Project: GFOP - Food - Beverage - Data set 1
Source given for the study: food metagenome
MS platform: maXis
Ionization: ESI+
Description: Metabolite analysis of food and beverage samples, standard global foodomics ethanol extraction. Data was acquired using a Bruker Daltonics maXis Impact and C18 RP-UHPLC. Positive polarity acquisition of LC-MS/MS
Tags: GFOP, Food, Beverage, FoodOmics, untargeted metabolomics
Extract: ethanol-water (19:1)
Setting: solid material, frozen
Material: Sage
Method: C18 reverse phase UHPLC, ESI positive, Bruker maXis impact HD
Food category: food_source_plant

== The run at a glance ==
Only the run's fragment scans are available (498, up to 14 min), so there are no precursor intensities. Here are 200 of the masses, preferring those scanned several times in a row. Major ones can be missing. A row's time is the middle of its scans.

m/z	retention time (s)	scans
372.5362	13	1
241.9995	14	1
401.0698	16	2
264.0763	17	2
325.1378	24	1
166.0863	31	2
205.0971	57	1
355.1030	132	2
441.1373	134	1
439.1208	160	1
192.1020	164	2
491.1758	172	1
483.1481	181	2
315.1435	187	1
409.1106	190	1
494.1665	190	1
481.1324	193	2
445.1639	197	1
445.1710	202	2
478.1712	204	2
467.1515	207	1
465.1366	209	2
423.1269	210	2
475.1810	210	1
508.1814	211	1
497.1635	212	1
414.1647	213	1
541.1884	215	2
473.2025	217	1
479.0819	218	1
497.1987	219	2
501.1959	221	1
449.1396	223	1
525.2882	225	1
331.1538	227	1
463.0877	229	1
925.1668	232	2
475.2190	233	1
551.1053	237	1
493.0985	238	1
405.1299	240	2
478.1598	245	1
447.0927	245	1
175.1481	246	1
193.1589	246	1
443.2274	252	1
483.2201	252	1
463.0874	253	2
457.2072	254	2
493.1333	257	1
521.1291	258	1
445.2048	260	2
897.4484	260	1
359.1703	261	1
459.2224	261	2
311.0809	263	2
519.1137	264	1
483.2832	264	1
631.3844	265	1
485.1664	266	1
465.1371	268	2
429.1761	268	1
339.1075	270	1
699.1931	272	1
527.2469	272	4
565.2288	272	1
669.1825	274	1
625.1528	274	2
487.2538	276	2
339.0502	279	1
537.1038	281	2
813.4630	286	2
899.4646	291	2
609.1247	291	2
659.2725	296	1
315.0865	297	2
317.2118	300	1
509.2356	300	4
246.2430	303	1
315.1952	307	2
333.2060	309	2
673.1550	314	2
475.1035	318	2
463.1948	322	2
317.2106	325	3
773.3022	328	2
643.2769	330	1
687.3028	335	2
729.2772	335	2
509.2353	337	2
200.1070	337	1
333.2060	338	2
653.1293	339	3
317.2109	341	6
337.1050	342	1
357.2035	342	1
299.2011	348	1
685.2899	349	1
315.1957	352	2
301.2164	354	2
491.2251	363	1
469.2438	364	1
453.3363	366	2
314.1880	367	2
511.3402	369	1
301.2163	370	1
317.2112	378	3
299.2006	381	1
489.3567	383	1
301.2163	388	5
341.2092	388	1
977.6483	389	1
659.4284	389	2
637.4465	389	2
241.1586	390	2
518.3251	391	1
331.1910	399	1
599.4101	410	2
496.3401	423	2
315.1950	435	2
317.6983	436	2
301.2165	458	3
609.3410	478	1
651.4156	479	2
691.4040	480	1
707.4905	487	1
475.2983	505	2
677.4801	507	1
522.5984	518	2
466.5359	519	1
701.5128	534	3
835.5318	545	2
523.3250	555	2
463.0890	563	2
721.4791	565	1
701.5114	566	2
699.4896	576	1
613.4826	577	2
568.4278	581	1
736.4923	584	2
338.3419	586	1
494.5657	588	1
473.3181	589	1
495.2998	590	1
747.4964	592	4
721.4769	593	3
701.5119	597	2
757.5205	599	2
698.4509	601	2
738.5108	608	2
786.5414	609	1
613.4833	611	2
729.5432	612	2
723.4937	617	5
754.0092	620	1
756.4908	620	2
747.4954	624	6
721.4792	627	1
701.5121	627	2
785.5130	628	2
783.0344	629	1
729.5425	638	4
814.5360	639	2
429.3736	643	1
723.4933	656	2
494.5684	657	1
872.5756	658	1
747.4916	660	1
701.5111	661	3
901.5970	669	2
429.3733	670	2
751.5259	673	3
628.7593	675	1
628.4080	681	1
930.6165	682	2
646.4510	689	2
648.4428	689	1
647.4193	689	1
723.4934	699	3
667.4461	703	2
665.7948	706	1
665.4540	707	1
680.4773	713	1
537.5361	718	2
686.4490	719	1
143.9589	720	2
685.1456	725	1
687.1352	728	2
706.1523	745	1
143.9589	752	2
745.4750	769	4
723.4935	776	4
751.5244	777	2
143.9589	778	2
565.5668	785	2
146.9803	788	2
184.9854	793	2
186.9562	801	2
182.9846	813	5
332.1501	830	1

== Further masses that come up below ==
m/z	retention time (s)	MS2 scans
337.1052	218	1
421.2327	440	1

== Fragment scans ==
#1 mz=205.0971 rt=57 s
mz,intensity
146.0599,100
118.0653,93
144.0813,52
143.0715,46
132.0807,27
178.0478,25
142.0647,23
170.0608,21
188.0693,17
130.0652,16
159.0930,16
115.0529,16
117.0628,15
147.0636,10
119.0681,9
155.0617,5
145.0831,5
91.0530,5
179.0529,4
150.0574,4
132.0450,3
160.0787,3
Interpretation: C11H12N2O2, seen as [M+H]+. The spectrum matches Tryptophan, NC(Cc1c[nH]c2ccccc12)C(=O)O (MSI level 2). Belongs to Indoles and derivatives.
Peaks: 118.0653: C8H8N+ | 130.0652: C9H8N+ indolylmethyl (quinolinium) | 132.0807: C9H10N+ | 142.0647: C10H8N+ | 144.0813: C10H10N+ | 146.0599: C9H8NO+ | 170.0608: C11H8NO+

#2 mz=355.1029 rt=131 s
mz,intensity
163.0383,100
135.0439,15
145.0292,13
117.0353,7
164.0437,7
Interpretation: Putatively Chlorogenic Acid (C16H18O9, [M+H]+): O=C(C=Cc1ccc(O)c(O)c1)OC1CC(O)(C(=O)O)CC(O)C1O Ambiguous: Cryptochlorogenic acid (O=C(C=Cc1ccc(O)c(O)c1)OC1C(O)CC(O)(C(=O)O)CC1O) fits too. (Organic oxygen compounds / Organooxygen compounds).
Peaks: 135.0439: C8H7O2+ | 145.0292: C9H5O2+ | 163.0383: C9H7O3+

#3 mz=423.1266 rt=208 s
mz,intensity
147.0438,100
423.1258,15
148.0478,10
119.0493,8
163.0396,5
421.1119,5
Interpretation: [M+Na]+ of C18H24O10; a weak lead is Regaloside A, O=C(C=Cc1ccc(O)cc1)OCC(O)COC1OC(CO)C(O)C(O)C1O or something close to it.
Ranked candidates for C18H24O10 [M+Na]+: Regaloside A, O=C(C=Cc1ccc(O)cc1)OCC(O)COC1OC(CO)C(O)C(O)C1O (0.20) | Regaloside H, O=C(C=Cc1ccc(O)cc1)OC(CO)COC1OC(CO)C(O)C(O)C1O (0.07) | Regaloside D, O=C(C=Cc1ccc(O)cc1)OCC(CO)OC1OC(CO)C(O)C(O)C1O (0.06) | none of these (0.67)
Peaks: 119.0493: C8H7O+ | 147.0438: C9H7O2+ | 163.0396: C9H7O3+ | 423.1258: C18H24NaO10+ precursor

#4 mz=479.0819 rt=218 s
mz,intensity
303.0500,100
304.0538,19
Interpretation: [M+H]+ of C21H18O13; a weak lead is Quercetin-3-O-glucuronide, O=C(O)C1OC(Oc2c(-c3ccc(O)c(O)c3)oc3cc(O)cc(O)c3c2=O)C(O)C(O)C1O or something close to it. Class: Flavonoids.
Ranked candidates for C21H18O13 [M+H]+: Quercetin-3-O-glucuronide, O=C(O)C1OC(Oc2c(-c3ccc(O)c(O)c3)oc3cc(O)cc(O)c3c2=O)C(O)C(O)C1O (0.10) | Quercetin 7-glucuronide, O=C(O)C1OC(Oc2cc(O)c3c(=O)c(O)c(-c4ccc(O)c(O)c4)oc3c2)C(O)C(O)C1O (0.04) | none of these (0.86)
Peaks: 303.0500: C15H11O7+

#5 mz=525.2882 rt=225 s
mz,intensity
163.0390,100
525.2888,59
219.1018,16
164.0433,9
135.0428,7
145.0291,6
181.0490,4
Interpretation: Tentatively undecaethylene glycol, OCCOCCOCCOCCOCCOCCOCCOCCOCCOCCOCCO (C22H46O12, [M+Na]+). Class: Organooxygen compounds. This ion alone may not settle the call.
Peaks: 145.0291: C9H5O2+ | 163.0390: C9H7O3+ | 219.1018: C13H15O3+ | 525.2888: C22H46NaO12+ precursor

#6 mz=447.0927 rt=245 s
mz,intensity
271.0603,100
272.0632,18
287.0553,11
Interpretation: Likely apigenin-7-O-glucuronide, O=C(O)C1OC(Oc2cc(O)c3c(=O)cc(-c4ccc(O)cc4)oc3c2)C(O)C(O)C1O or a close isomer (C21H18O11, [M+H]+). Class: Flavonoids.
Ranked candidates for C21H18O11 [M+H]+: apigenin-7-O-glucuronide, O=C(O)C1OC(Oc2cc(O)c3c(=O)cc(-c4ccc(O)cc4)oc3c2)C(O)C(O)C1O (0.18) | baicalin, O=C(O)C1OC(Oc2cc3oc(-c4ccccc4)cc(=O)c3c(O)c2O)C(O)C(O)C1O (0.08) | none of these (0.74)
Peaks: 271.0603: C15H11O5+ | 287.0553: C15H11O6+

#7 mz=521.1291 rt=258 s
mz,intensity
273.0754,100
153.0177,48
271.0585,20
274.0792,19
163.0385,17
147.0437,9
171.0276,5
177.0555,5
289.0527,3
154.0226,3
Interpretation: [M+H]+ of C24H24O13; a weak lead is O=C(O)CC(=O)OCC1OC(Oc2cc(O)c3c(c2)OC(c2ccc(O)cc2)CC3=O)C(O)C(O)C1O or something close to it. Class: Flavonoids.
Peaks: 147.0437: C9H7O2+ | 153.0177: C7H5O4+ | 163.0385: C9H7O3+ | 177.0555: C10H9O3+ | 273.0754: C15H13O5+

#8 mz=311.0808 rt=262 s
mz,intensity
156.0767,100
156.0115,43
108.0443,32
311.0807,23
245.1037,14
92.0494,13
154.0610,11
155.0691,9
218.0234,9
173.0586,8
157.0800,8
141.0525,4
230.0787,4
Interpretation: [M+H]+ of C12H14N4O4S, probably Sulfadimethoxine, COc1cc(NS(=O)(=O)c2ccc(N)cc2)nc(OC)n1. Class: Benzene and substituted derivatives.
Ranked candidates for C12H14N4O4S [M+H]+: Sulfadimethoxine, COc1cc(NS(=O)(=O)c2ccc(N)cc2)nc(OC)n1 (0.79) | sulphamoprine, COc1cc(OC)nc(NS(=O)(=O)c2ccc(N)cc2)n1 (0.09) | Sulfadoxine, COc1ncnc(NS(=O)(=O)c2ccc(N)cc2)c1OC (0.05) | none of these (0.07)
Peaks: 92.0494: C6H6N+ | 108.0443: C6H6NO+ | 154.0610: C6H8N3O2+ | 156.0115: C6H6NO2S+ | 156.0767: C6H10N3O2+ | 218.0234: C6H8N3O4S+ | 245.1037: C12H13N4O2+ | 311.0807: C12H15N4O4S+ precursor

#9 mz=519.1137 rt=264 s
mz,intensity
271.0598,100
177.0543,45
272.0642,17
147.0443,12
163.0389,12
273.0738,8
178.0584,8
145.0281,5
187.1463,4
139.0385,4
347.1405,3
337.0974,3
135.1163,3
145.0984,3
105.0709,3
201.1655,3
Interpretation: [M+H]+ of C24H22O13; a weak lead is O=C(O)CC(=O)OCC1OC(Oc2cc(O)c3c(=O)cc(-c4ccc(O)cc4)oc3c2)C(O)C(O)C1O or something close to it.
Peaks: 145.0281: C9H5O2+ | 147.0443: C9H7O2+ | 163.0389: C9H7O3+ | 177.0543: C10H9O3+ | 271.0598: C15H11O5+

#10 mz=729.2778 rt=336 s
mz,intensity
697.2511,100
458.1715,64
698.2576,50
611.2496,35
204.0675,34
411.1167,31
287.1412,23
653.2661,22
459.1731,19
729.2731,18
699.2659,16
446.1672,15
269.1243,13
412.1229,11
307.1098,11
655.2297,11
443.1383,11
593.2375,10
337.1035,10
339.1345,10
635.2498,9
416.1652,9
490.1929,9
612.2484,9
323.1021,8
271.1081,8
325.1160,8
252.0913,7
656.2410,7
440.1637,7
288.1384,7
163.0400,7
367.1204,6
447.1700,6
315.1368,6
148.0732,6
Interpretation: Formula C38H40N4O11, ion [M+H]+. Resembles Sao-PxB (C=CC1=C(C)C(=Cc2[nH]c(C3c4[nH]c(Cc5[nH]c(C=O)c(C)c5CCOC(=O)CC(=O)O)c(C)c4C(=O)C3C(=O)OC)c(CCC(=O)O)c2C)NC1=O) but not peak for peak; possibly an isomer.
Peaks: 204.0675: C14H8N2+• | 269.1243: C11H17N4O4+ | 271.1081: C15H15N2O3+ | 287.1412: C19H17N3+• | 307.1098: C6H19N4O10+ | 323.1021: C18H15N2O4+ | 339.1345: C19H19N2O4+ | 411.1167: C18H21NO10+• | 440.1637: C31H22NO2+ | 446.1672: C19H28NO11+ | 458.1715: C26H24N3O5+ | 697.2511: C37H37N4O10+ | 729.2731: C38H41N4O11+ precursor

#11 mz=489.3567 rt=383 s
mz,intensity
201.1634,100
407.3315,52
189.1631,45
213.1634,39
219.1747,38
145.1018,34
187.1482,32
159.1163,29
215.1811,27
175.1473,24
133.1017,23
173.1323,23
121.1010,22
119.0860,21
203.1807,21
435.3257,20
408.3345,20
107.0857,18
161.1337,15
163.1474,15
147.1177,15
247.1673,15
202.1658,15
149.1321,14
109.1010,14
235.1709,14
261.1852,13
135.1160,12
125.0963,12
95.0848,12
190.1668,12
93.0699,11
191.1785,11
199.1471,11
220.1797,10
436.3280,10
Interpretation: Likely euscaphic acid, CC1CCC2(C(=O)O)CCC3(C)C(=CCC4C5(C)CC(O)C(O)C(C)(C)C5CCC43C)C2C1(C)O or a close isomer (C30H48O5, [M+H]+).
Ranked candidates for C30H48O5 [M+H]+: euscaphic acid, CC1CCC2(C(=O)O)CCC3(C)C(=CCC4C5(C)CC(O)C(O)C(C)(C)C5CCC43C)C2C1(C)O (0.31) | arjunic acid, CC1(C)CCC2(C(=O)O)CCC3(C)C(=CCC4C5(C)CC(O)C(O)C(C)(C)C5CCC43C)C2C1O (0.07) | CC(C(=O)O)C1(O)CCC2C3=CCC4C5(C)CC(O)C(O)C(C)(C)C5CCC4(C)C3(C)CCC21C (0.04) | CC1(C)CCC2(C(=O)O)CCC3(C)C(=CCC4C5(C)CC(O)C(O)C(C)(C)C5CCC43C)C2(O)C1 (0.04) | none of these (0.54)
Peaks: 93.0699: C7H9+ | 95.0848: C7H11+ | 107.0857: C8H11+ | 109.1010: C8H13+ | 119.0860: C9H11+ | 121.1010: C9H13+ | 125.0963: C8H13O+ | 133.1017: C10H13+ | 135.1160: C10H15+ | 145.1018: C11H13+ | 147.1177: C11H15+ | 149.1321: C11H17+ | 159.1163: C12H15+ | 163.1474: C12H19+ | 173.1323: C13H17+ | 175.1473: C13H19+ | 187.1482: C14H19+ | 189.1631: C14H21+ | 191.1785: C14H23+ | 201.1634: C15H21+ | 213.1634: C16H21+ | 219.1747: C15H23O+ | 261.1852: C17H25O2+ | 407.3315: C29H43O+ | 435.3257: C30H43O2+

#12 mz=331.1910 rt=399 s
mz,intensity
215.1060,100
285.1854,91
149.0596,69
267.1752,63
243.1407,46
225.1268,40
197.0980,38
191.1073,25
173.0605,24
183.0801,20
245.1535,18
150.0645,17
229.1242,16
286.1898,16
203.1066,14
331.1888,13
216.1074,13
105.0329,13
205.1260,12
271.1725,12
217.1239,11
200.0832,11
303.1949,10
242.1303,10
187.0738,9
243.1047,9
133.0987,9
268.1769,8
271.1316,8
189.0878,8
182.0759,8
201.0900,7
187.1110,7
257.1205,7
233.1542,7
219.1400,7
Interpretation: Level 3: C20H26O4 | [M+H]+ | carnosol or isomer | CC(C)c1cc2c(c(O)c1O)C13CCCC(C)(C)C1CC2OC3=O. (Lipids and lipid-like molecules > Prenol lipids).
Peaks: 149.0596: C9H9O2+ | 173.0605: C11H9O2+ | 183.0801: C13H11O+ | 187.1110: C13H15O+ | 191.1073: C12H15O2+ | 200.0832: C13H12O2+• | 203.1066: C13H15O2+ | 215.1060: C14H15O2+ | 225.1268: C16H17O+ | 242.1303: C16H18O2+• | 245.1535: C16H21O2+ | 267.1752: C19H23O+ | 285.1854: C19H25O2+ | 303.1949: C19H27O3+ | 331.1888: C20H27O4+ precursor

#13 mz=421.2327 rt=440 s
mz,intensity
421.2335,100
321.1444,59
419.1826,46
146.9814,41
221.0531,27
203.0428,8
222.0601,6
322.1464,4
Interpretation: [M+Na]+ of C18H39O7P, probably Tri(butoxyethyl)phosphate, CCCCOCCOP(=O)(OCCOCCCC)OCCOCCCC. Class: Organic phosphoric acids and derivatives. A better scan would help confirm this.
Ranked candidates for C18H39O7P [M+Na]+: Tri(butoxyethyl)phosphate, CCCCOCCOP(=O)(OCCOCCCC)OCCOCCCC (0.85) | none of these (0.15)
Peaks: 146.9814: C2H5NaO4P+ | 321.1444: C12H27NaO6P+ | 421.2335: C18H39NaO7P+ precursor

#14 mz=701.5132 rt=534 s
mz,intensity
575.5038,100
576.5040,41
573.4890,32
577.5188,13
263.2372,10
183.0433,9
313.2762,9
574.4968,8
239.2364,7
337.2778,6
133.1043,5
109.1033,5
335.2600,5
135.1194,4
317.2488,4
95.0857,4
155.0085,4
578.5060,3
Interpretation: [M+H]+ of C39H73O8P; a weak lead is 1-palmitoyl-2-linoleoyl-glycero-3-phosphoethanol, CCCCCC=CCC=CCCCCCCCC(=O)OC(COC(=O)CCCCCCCCCCCCCCC)COP(=O)(O)OCC or something close to it. Class: Glycerophospholipids.
Peaks: 183.0433: C12H7O2+ | 239.2364: C16H31O+ | 263.2372: C18H31O+ | 573.4890: C37H65O4+ | 575.5038: C37H67O4+ | 577.5188: C37H69O4+

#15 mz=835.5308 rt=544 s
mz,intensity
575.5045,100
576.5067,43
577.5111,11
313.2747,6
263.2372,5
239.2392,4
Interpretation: Tentatively the lipid PI 34:2 (C43H79O13P, [M+H]+).
Peaks: 263.2372: C18H31O+ | 313.2747: C19H37O3+ | 575.5045: C37H67O4+

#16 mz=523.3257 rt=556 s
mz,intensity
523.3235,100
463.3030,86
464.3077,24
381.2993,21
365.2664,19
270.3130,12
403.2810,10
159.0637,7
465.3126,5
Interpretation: [M+Na]+ of C27H48O8; a weak lead is 2,3-diacetyloxypropyl 12-acetyloxyoctadecanoate, CCCCCCC(CCCCCCCCCCC(=O)OCC(COC(C)=O)OC(C)=O)OC(C)=O or something close to it.
Ranked candidates for C27H48O8 [M+Na]+: 2,3-diacetyloxypropyl 12-acetyloxyoctadecanoate, CCCCCCC(CCCCCCCCCCC(=O)OCC(COC(C)=O)OC(C)=O)OC(C)=O (0.37) | 1,3-diacetyloxypropan-2-yl 12-acetyloxyoctadecanoate, CCCCCCC(CCCCCCCCCCC(=O)OC(COC(C)=O)COC(C)=O)OC(C)=O (0.07) | CCCCCCCC(CCCCCCCCCC(=O)OCC(COC(C)=O)OC(C)=O)OC(C)=O (0.06) | 2,3-diacetyloxypropyl 3-acetyloxyoctadecanoate, CCCCCCCCCCCCCCCC(CC(=O)OCC(COC(C)=O)OC(C)=O)OC(C)=O (0.03) | none of these (0.47)
Peaks: 159.0637: C5H12NaO4+ | 365.2664: C20H38NaO4+ | 381.2993: C23H41O4+ | 403.2810: C23H40NaO4+ | 463.3030: C25H44NaO6+ | 523.3235: C27H48NaO8+ precursor

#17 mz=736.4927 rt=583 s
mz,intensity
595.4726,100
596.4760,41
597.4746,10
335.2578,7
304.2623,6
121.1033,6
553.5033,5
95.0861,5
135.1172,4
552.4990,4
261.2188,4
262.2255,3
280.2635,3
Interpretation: [M+H]+ of PE 36:6, C41H70NO8P (rule-based lipid annotation). Sum composition; the individual chains are not resolved.
Peaks: 95.0861: C7H11+ | 304.2623: C20H34NO+ | 335.2578: C21H35O3+ | 595.4726: C39H63O4+

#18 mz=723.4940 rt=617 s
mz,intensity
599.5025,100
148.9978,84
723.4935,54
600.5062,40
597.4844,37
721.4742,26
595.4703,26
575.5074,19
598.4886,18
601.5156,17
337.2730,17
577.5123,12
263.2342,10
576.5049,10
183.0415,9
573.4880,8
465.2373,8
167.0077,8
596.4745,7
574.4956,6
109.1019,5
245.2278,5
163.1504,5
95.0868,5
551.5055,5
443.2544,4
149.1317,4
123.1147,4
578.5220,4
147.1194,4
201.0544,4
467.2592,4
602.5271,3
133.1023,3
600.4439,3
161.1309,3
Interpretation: [M+Na]+ of C39H73O8P; a weak lead is CCCCCC=CCC=CCCCCCCCC(=O)OCC(COP(=O)(O)OCC)OC(=O)CCCCCCCCCCCCCCC or something close to it. Class: Glycerophospholipids. This ion alone may not settle the call.
Peaks: 109.1019: C8H13+ | 148.9978: C2H7NaO4P+ | 167.0077: C2H9NaO5P+ | 263.2342: C16H32NaO+ | 337.2730: C21H37O3+ | 465.2373: C23H39NaO6P+ | 551.5055: C35H67O4+ | 573.4880: C37H65O4+ | 599.5025: C37H68NaO4+ | 601.5156: C37H70NaO4+ | 723.4935: C39H73NaO8P+ precursor

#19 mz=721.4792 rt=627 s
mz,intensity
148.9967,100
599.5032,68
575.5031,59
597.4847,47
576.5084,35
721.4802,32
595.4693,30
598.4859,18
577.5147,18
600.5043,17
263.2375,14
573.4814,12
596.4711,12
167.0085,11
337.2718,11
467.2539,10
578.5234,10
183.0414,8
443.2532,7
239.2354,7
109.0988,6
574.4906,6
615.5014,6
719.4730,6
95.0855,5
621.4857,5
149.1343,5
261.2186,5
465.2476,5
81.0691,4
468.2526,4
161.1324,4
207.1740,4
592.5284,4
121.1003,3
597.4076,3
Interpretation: CCC=CCC=CCC=CCCCCCCCC(=O)OC(COC(=O)CCCCCCCCCCCCCCC)COP(=O)(O)OCC or a close isomer (C39H71O8P, [M+Na]+). Class: Glycerophospholipids.
Ranked candidates for C39H71O8P [M+Na]+: CCC=CCC=CCC=CCCCCCCCC(=O)OC(COC(=O)CCCCCCCCCCCCCCC)COP(=O)(O)OCC (0.32) | CCCC=CCC=CCCCCCCCC(=O)OC(COC(=O)CCCCCCCC=CCCCCCCCC)COP(=O)(O)OCC (0.04) | CCC=CCC=CCC=CCCCCCCCCCC(=O)OC(COC(=O)CCCCCCCCCCCCC)COP(=O)(O)OCC (0.03) | none of these (0.61)
Peaks: 81.0691: C6H9+ | 95.0855: C7H11+ | 148.9967: C2H7NaO4P+ | 167.0085: C2H9NaO5P+ | 261.2186: C16H30NaO+ | 263.2375: C18H31O+ | 337.2718: C19H38NaO3+ | 443.2532: C21H41NaO6P+ | 597.4847: C37H66NaO4+ | 599.5032: C37H68NaO4+

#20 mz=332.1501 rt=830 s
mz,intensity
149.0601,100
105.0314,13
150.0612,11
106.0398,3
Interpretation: Tentatively Diethylene glycol dibenzoate, O=C(OCCOCCOC(=O)c1ccccc1)c1ccccc1 (C18H18O5, [M+NH4]+). Class: Benzene and substituted derivatives.
Ranked candidates for C18H18O5 [M+NH4]+: Diethylene glycol dibenzoate, O=C(OCCOCCOC(=O)c1ccccc1)c1ccccc1 (0.57) | none of these (0.43)
Peaks: 149.0601: C9H9O2+

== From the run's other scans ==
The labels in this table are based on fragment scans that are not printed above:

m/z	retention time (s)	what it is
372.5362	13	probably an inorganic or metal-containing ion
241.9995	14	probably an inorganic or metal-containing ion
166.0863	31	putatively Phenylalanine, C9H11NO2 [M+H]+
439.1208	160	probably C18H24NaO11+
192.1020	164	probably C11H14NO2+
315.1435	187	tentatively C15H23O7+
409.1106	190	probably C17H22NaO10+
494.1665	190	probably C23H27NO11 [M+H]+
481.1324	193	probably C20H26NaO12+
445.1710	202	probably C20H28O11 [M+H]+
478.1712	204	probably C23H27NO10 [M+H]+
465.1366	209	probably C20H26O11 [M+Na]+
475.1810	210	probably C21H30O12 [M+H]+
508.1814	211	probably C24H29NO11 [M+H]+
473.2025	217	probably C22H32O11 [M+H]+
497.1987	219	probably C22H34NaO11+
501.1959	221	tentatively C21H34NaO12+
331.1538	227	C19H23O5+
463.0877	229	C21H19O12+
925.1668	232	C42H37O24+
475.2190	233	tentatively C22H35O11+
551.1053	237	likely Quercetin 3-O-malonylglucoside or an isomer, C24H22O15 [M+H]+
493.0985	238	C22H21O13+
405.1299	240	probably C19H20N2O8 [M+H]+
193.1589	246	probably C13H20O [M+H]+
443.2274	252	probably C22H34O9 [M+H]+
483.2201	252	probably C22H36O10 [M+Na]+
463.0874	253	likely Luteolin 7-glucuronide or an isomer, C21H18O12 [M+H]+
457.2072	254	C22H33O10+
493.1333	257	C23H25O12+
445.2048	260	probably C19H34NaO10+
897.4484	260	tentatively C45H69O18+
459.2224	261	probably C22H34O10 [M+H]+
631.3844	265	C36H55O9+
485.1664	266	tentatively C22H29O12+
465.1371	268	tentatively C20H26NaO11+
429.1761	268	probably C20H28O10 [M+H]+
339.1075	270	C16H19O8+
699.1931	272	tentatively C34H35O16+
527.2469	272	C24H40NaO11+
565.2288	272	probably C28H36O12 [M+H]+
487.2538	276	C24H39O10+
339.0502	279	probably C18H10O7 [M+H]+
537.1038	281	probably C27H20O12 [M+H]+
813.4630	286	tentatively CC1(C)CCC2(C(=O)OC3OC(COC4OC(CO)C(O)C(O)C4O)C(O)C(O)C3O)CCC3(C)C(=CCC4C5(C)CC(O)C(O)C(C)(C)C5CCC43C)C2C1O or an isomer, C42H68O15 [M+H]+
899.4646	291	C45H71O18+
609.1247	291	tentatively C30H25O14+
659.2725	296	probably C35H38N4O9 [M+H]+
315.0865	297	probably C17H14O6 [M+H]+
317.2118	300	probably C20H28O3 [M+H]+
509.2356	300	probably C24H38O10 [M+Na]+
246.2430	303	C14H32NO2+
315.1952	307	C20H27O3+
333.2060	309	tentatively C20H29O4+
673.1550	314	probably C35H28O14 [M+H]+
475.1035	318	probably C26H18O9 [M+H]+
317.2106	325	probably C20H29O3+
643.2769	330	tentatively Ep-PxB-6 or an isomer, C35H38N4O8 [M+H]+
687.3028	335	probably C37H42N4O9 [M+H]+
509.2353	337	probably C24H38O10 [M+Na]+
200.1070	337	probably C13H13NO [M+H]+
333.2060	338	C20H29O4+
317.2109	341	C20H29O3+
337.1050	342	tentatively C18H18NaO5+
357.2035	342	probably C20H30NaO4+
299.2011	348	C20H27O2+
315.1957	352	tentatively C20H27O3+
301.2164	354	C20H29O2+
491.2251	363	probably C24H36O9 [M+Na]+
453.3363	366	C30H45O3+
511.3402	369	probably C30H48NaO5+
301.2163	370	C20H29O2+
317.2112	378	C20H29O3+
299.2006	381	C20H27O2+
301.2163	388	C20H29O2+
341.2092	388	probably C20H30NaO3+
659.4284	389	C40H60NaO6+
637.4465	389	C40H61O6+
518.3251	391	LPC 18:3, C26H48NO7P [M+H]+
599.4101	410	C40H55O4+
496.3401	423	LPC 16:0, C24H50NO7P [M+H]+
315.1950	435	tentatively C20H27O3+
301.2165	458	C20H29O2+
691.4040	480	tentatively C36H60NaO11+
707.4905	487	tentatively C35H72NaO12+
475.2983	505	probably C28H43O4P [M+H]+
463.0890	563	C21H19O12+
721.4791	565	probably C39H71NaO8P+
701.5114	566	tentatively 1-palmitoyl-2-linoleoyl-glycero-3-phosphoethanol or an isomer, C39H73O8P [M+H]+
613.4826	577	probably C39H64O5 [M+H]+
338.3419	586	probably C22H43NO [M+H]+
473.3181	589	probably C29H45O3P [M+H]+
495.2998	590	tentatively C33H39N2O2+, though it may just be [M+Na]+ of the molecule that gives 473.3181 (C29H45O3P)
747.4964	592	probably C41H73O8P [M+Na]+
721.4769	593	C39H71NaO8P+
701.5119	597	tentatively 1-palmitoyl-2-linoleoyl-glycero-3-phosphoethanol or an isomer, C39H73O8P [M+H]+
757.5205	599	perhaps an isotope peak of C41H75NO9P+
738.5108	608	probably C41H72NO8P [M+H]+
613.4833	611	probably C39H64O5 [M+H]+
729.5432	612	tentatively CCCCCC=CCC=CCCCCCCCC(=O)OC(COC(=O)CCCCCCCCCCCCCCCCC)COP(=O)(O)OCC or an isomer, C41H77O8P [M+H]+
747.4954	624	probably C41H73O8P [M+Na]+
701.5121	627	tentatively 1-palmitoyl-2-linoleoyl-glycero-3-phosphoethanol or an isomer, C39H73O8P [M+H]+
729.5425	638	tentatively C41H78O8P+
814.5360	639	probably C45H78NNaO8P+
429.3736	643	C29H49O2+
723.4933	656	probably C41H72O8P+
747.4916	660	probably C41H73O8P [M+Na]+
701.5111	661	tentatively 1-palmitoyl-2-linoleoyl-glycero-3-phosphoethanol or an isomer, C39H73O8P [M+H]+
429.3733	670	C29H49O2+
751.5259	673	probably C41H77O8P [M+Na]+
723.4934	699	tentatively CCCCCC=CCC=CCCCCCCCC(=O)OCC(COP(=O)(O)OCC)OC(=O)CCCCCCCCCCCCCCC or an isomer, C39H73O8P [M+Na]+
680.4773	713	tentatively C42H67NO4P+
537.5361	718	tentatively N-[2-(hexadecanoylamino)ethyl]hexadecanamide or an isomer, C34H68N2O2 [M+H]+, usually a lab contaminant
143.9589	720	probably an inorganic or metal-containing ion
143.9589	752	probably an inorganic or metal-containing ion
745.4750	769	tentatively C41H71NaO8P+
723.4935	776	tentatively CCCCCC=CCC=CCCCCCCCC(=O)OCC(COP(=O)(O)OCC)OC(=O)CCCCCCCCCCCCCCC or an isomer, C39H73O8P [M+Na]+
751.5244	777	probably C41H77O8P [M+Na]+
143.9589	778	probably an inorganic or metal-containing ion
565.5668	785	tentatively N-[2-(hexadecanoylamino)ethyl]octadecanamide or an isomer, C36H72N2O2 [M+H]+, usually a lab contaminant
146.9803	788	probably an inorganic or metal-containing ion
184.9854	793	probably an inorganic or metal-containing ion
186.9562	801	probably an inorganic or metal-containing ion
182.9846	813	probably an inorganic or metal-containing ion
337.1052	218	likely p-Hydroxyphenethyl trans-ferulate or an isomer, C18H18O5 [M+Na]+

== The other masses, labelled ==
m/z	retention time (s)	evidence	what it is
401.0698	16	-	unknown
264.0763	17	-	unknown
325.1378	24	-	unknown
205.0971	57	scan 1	putatively Tryptophan, C11H12N2O2 [M+H]+
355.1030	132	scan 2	putatively Chlorogenic Acid or an isomer, C16H18O9 [M+H]+
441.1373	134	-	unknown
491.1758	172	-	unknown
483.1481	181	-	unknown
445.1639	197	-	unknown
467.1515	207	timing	probably [M+Na]+ of the molecule that gives 445.1710 (C20H28O11)
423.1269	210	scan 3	tentatively Regaloside A or an isomer, C18H24O10 [M+Na]+
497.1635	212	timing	probably [M+Na]+ of the molecule that gives 475.1810 (C21H30O12)
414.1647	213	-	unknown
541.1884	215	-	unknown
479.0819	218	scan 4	tentatively Quercetin-3-O-glucuronide or an isomer, C21H18O13 [M+H]+
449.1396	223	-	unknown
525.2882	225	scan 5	tentatively undecaethylene glycol, C22H46O12 [M+Na]+, usually a lab contaminant
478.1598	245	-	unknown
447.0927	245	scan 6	likely apigenin-7-O-glucuronide or an isomer, C21H18O11 [M+H]+
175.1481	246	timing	probably [M+H-H2O]+ of the molecule that gives 193.1589 (C13H20O)
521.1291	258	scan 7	tentatively O=C(O)CC(=O)OCC1OC(Oc2cc(O)c3c(c2)OC(c2ccc(O)cc2)CC3=O)C(O)C(O)C1O or an isomer, C24H24O13 [M+H]+
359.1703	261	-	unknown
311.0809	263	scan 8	likely Sulfadimethoxine, C12H14N4O4S [M+H]+, often an added standard
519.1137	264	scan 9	tentatively O=C(O)CC(=O)OCC1OC(Oc2cc(O)c3c(=O)cc(-c4ccc(O)cc4)oc3c2)C(O)C(O)C1O or an isomer, C24H22O13 [M+H]+
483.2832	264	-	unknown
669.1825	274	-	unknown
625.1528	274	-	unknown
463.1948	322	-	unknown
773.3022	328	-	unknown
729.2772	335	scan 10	tentatively Sao-PxB or an isomer, C38H40N4O11 [M+H]+
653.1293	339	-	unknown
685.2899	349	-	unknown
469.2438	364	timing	probably [M+H]+ of the molecule that gives 491.2251 (C24H36O9)
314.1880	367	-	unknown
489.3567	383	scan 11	likely euscaphic acid or an isomer, C30H48O5 [M+H]+
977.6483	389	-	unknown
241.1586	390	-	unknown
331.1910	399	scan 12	tentatively carnosol or an isomer, C20H26O4 [M+H]+
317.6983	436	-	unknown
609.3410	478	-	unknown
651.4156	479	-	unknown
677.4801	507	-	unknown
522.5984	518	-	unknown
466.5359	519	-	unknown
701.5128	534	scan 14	tentatively 1-palmitoyl-2-linoleoyl-glycero-3-phosphoethanol or an isomer, C39H73O8P [M+H]+
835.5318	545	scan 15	tentatively PI 34:2, C43H79O13P [M+H]+
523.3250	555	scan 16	tentatively 2,3-diacetyloxypropyl 12-acetyloxyoctadecanoate or an isomer, C27H48O8 [M+Na]+
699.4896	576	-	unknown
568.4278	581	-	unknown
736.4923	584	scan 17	PE 36:6, C41H70NO8P [M+H]+
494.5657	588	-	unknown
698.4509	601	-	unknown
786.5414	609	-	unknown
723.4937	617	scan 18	tentatively CCCCCC=CCC=CCCCCCCCC(=O)OCC(COP(=O)(O)OCC)OC(=O)CCCCCCCCCCCCCCC or an isomer, C39H73O8P [M+Na]+
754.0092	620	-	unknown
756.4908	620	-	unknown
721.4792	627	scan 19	CCC=CCC=CCC=CCCCCCCCC(=O)OC(COC(=O)CCCCCCCCCCCCCCC)COP(=O)(O)OCC or an isomer, C39H71O8P [M+Na]+
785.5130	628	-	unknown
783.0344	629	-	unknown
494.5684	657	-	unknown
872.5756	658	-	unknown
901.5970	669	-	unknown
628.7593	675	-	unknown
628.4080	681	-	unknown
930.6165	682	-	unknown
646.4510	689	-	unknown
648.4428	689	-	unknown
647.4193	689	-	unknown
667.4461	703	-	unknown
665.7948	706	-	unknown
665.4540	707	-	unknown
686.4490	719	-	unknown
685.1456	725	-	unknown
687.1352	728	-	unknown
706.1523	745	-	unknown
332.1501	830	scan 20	tentatively Diethylene glycol dibenzoate, C18H18O5 [M+NH4]+, usually a lab contaminant
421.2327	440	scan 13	likely Tri(butoxyethyl)phosphate, C18H39O7P [M+Na]+, usually a lab contaminant

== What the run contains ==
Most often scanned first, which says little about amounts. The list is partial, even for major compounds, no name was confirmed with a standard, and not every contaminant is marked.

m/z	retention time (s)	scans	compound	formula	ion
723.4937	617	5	tentatively CCCCCC=CCC=CCCCCCCCC(=O)OCC(COP(=O)(O)OCC)OC(=O)CCCCCCCCCCCCCCC or an isomer	C39H73O8P	[M+Na]+
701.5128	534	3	tentatively 1-palmitoyl-2-linoleoyl-glycero-3-phosphoethanol or an isomer	C39H73O8P	[M+H]+
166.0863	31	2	putatively Phenylalanine	C9H11NO2	[M+H]+
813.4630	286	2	tentatively CC1(C)CCC2(C(=O)OC3OC(COC4OC(CO)C(O)C(O)C4O)C(O)C(O)C3O)CCC3(C)C(=CCC4C5(C)CC(O)C(O)C(C)(C)C5CCC43C)C2C1O or an isomer	C42H68O15	[M+H]+
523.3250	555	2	tentatively 2,3-diacetyloxypropyl 12-acetyloxyoctadecanoate or an isomer	C27H48O8	[M+Na]+
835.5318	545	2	tentatively PI 34:2	C43H79O13P	[M+H]+
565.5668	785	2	tentatively N-[2-(hexadecanoylamino)ethyl]octadecanamide or an isomer, usually a lab contaminant	C36H72N2O2	[M+H]+
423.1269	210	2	tentatively Regaloside A or an isomer	C18H24O10	[M+Na]+
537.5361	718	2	tentatively N-[2-(hexadecanoylamino)ethyl]hexadecanamide or an isomer, usually a lab contaminant	C34H68N2O2	[M+H]+
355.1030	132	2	putatively Chlorogenic Acid or an isomer	C16H18O9	[M+H]+
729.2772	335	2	tentatively Sao-PxB or an isomer	C38H40N4O11	[M+H]+
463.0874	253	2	likely Luteolin 7-glucuronide or an isomer	C21H18O12	[M+H]+
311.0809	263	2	likely Sulfadimethoxine, often an added standard	C12H14N4O4S	[M+H]+
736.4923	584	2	PE 36:6	C41H70NO8P	[M+H]+
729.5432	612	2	tentatively CCCCCC=CCC=CCCCCCCCC(=O)OC(COC(=O)CCCCCCCCCCCCCCCCC)COP(=O)(O)OCC or an isomer	C41H77O8P	[M+H]+
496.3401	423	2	LPC 16:0	C24H50NO7P	[M+H]+
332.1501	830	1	tentatively Diethylene glycol dibenzoate, usually a lab contaminant	C18H18O5	[M+NH4]+
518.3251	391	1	LPC 18:3	C26H48NO7P	[M+H]+
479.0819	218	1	tentatively Quercetin-3-O-glucuronide or an isomer	C21H18O13	[M+H]+
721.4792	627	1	CCC=CCC=CCC=CCCCCCCCC(=O)OC(COC(=O)CCCCCCCCCCCCCCC)COP(=O)(O)OCC or an isomer	C39H71O8P	[M+Na]+
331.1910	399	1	tentatively carnosol or an isomer	C20H26O4	[M+H]+
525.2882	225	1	tentatively undecaethylene glycol, usually a lab contaminant	C22H46O12	[M+Na]+
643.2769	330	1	tentatively Ep-PxB-6 or an isomer	C35H38N4O8	[M+H]+
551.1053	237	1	likely Quercetin 3-O-malonylglucoside or an isomer	C24H22O15	[M+H]+
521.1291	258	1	tentatively O=C(O)CC(=O)OCC1OC(Oc2cc(O)c3c(c2)OC(c2ccc(O)cc2)CC3=O)C(O)C(O)C1O or an isomer	C24H24O13	[M+H]+
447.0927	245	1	likely apigenin-7-O-glucuronide or an isomer	C21H18O11	[M+H]+
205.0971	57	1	putatively Tryptophan	C11H12N2O2	[M+H]+
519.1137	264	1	tentatively O=C(O)CC(=O)OCC1OC(Oc2cc(O)c3c(=O)cc(-c4ccc(O)cc4)oc3c2)C(O)C(O)C1O or an isomer	C24H22O13	[M+H]+
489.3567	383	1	likely euscaphic acid or an isomer	C30H48O5	[M+H]+
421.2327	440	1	likely Tri(butoxyethyl)phosphate, usually a lab contaminant	C18H39O7P	[M+Na]+
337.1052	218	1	likely p-Hydroxyphenethyl trans-ferulate or an isomer	C18H18O5	[M+Na]+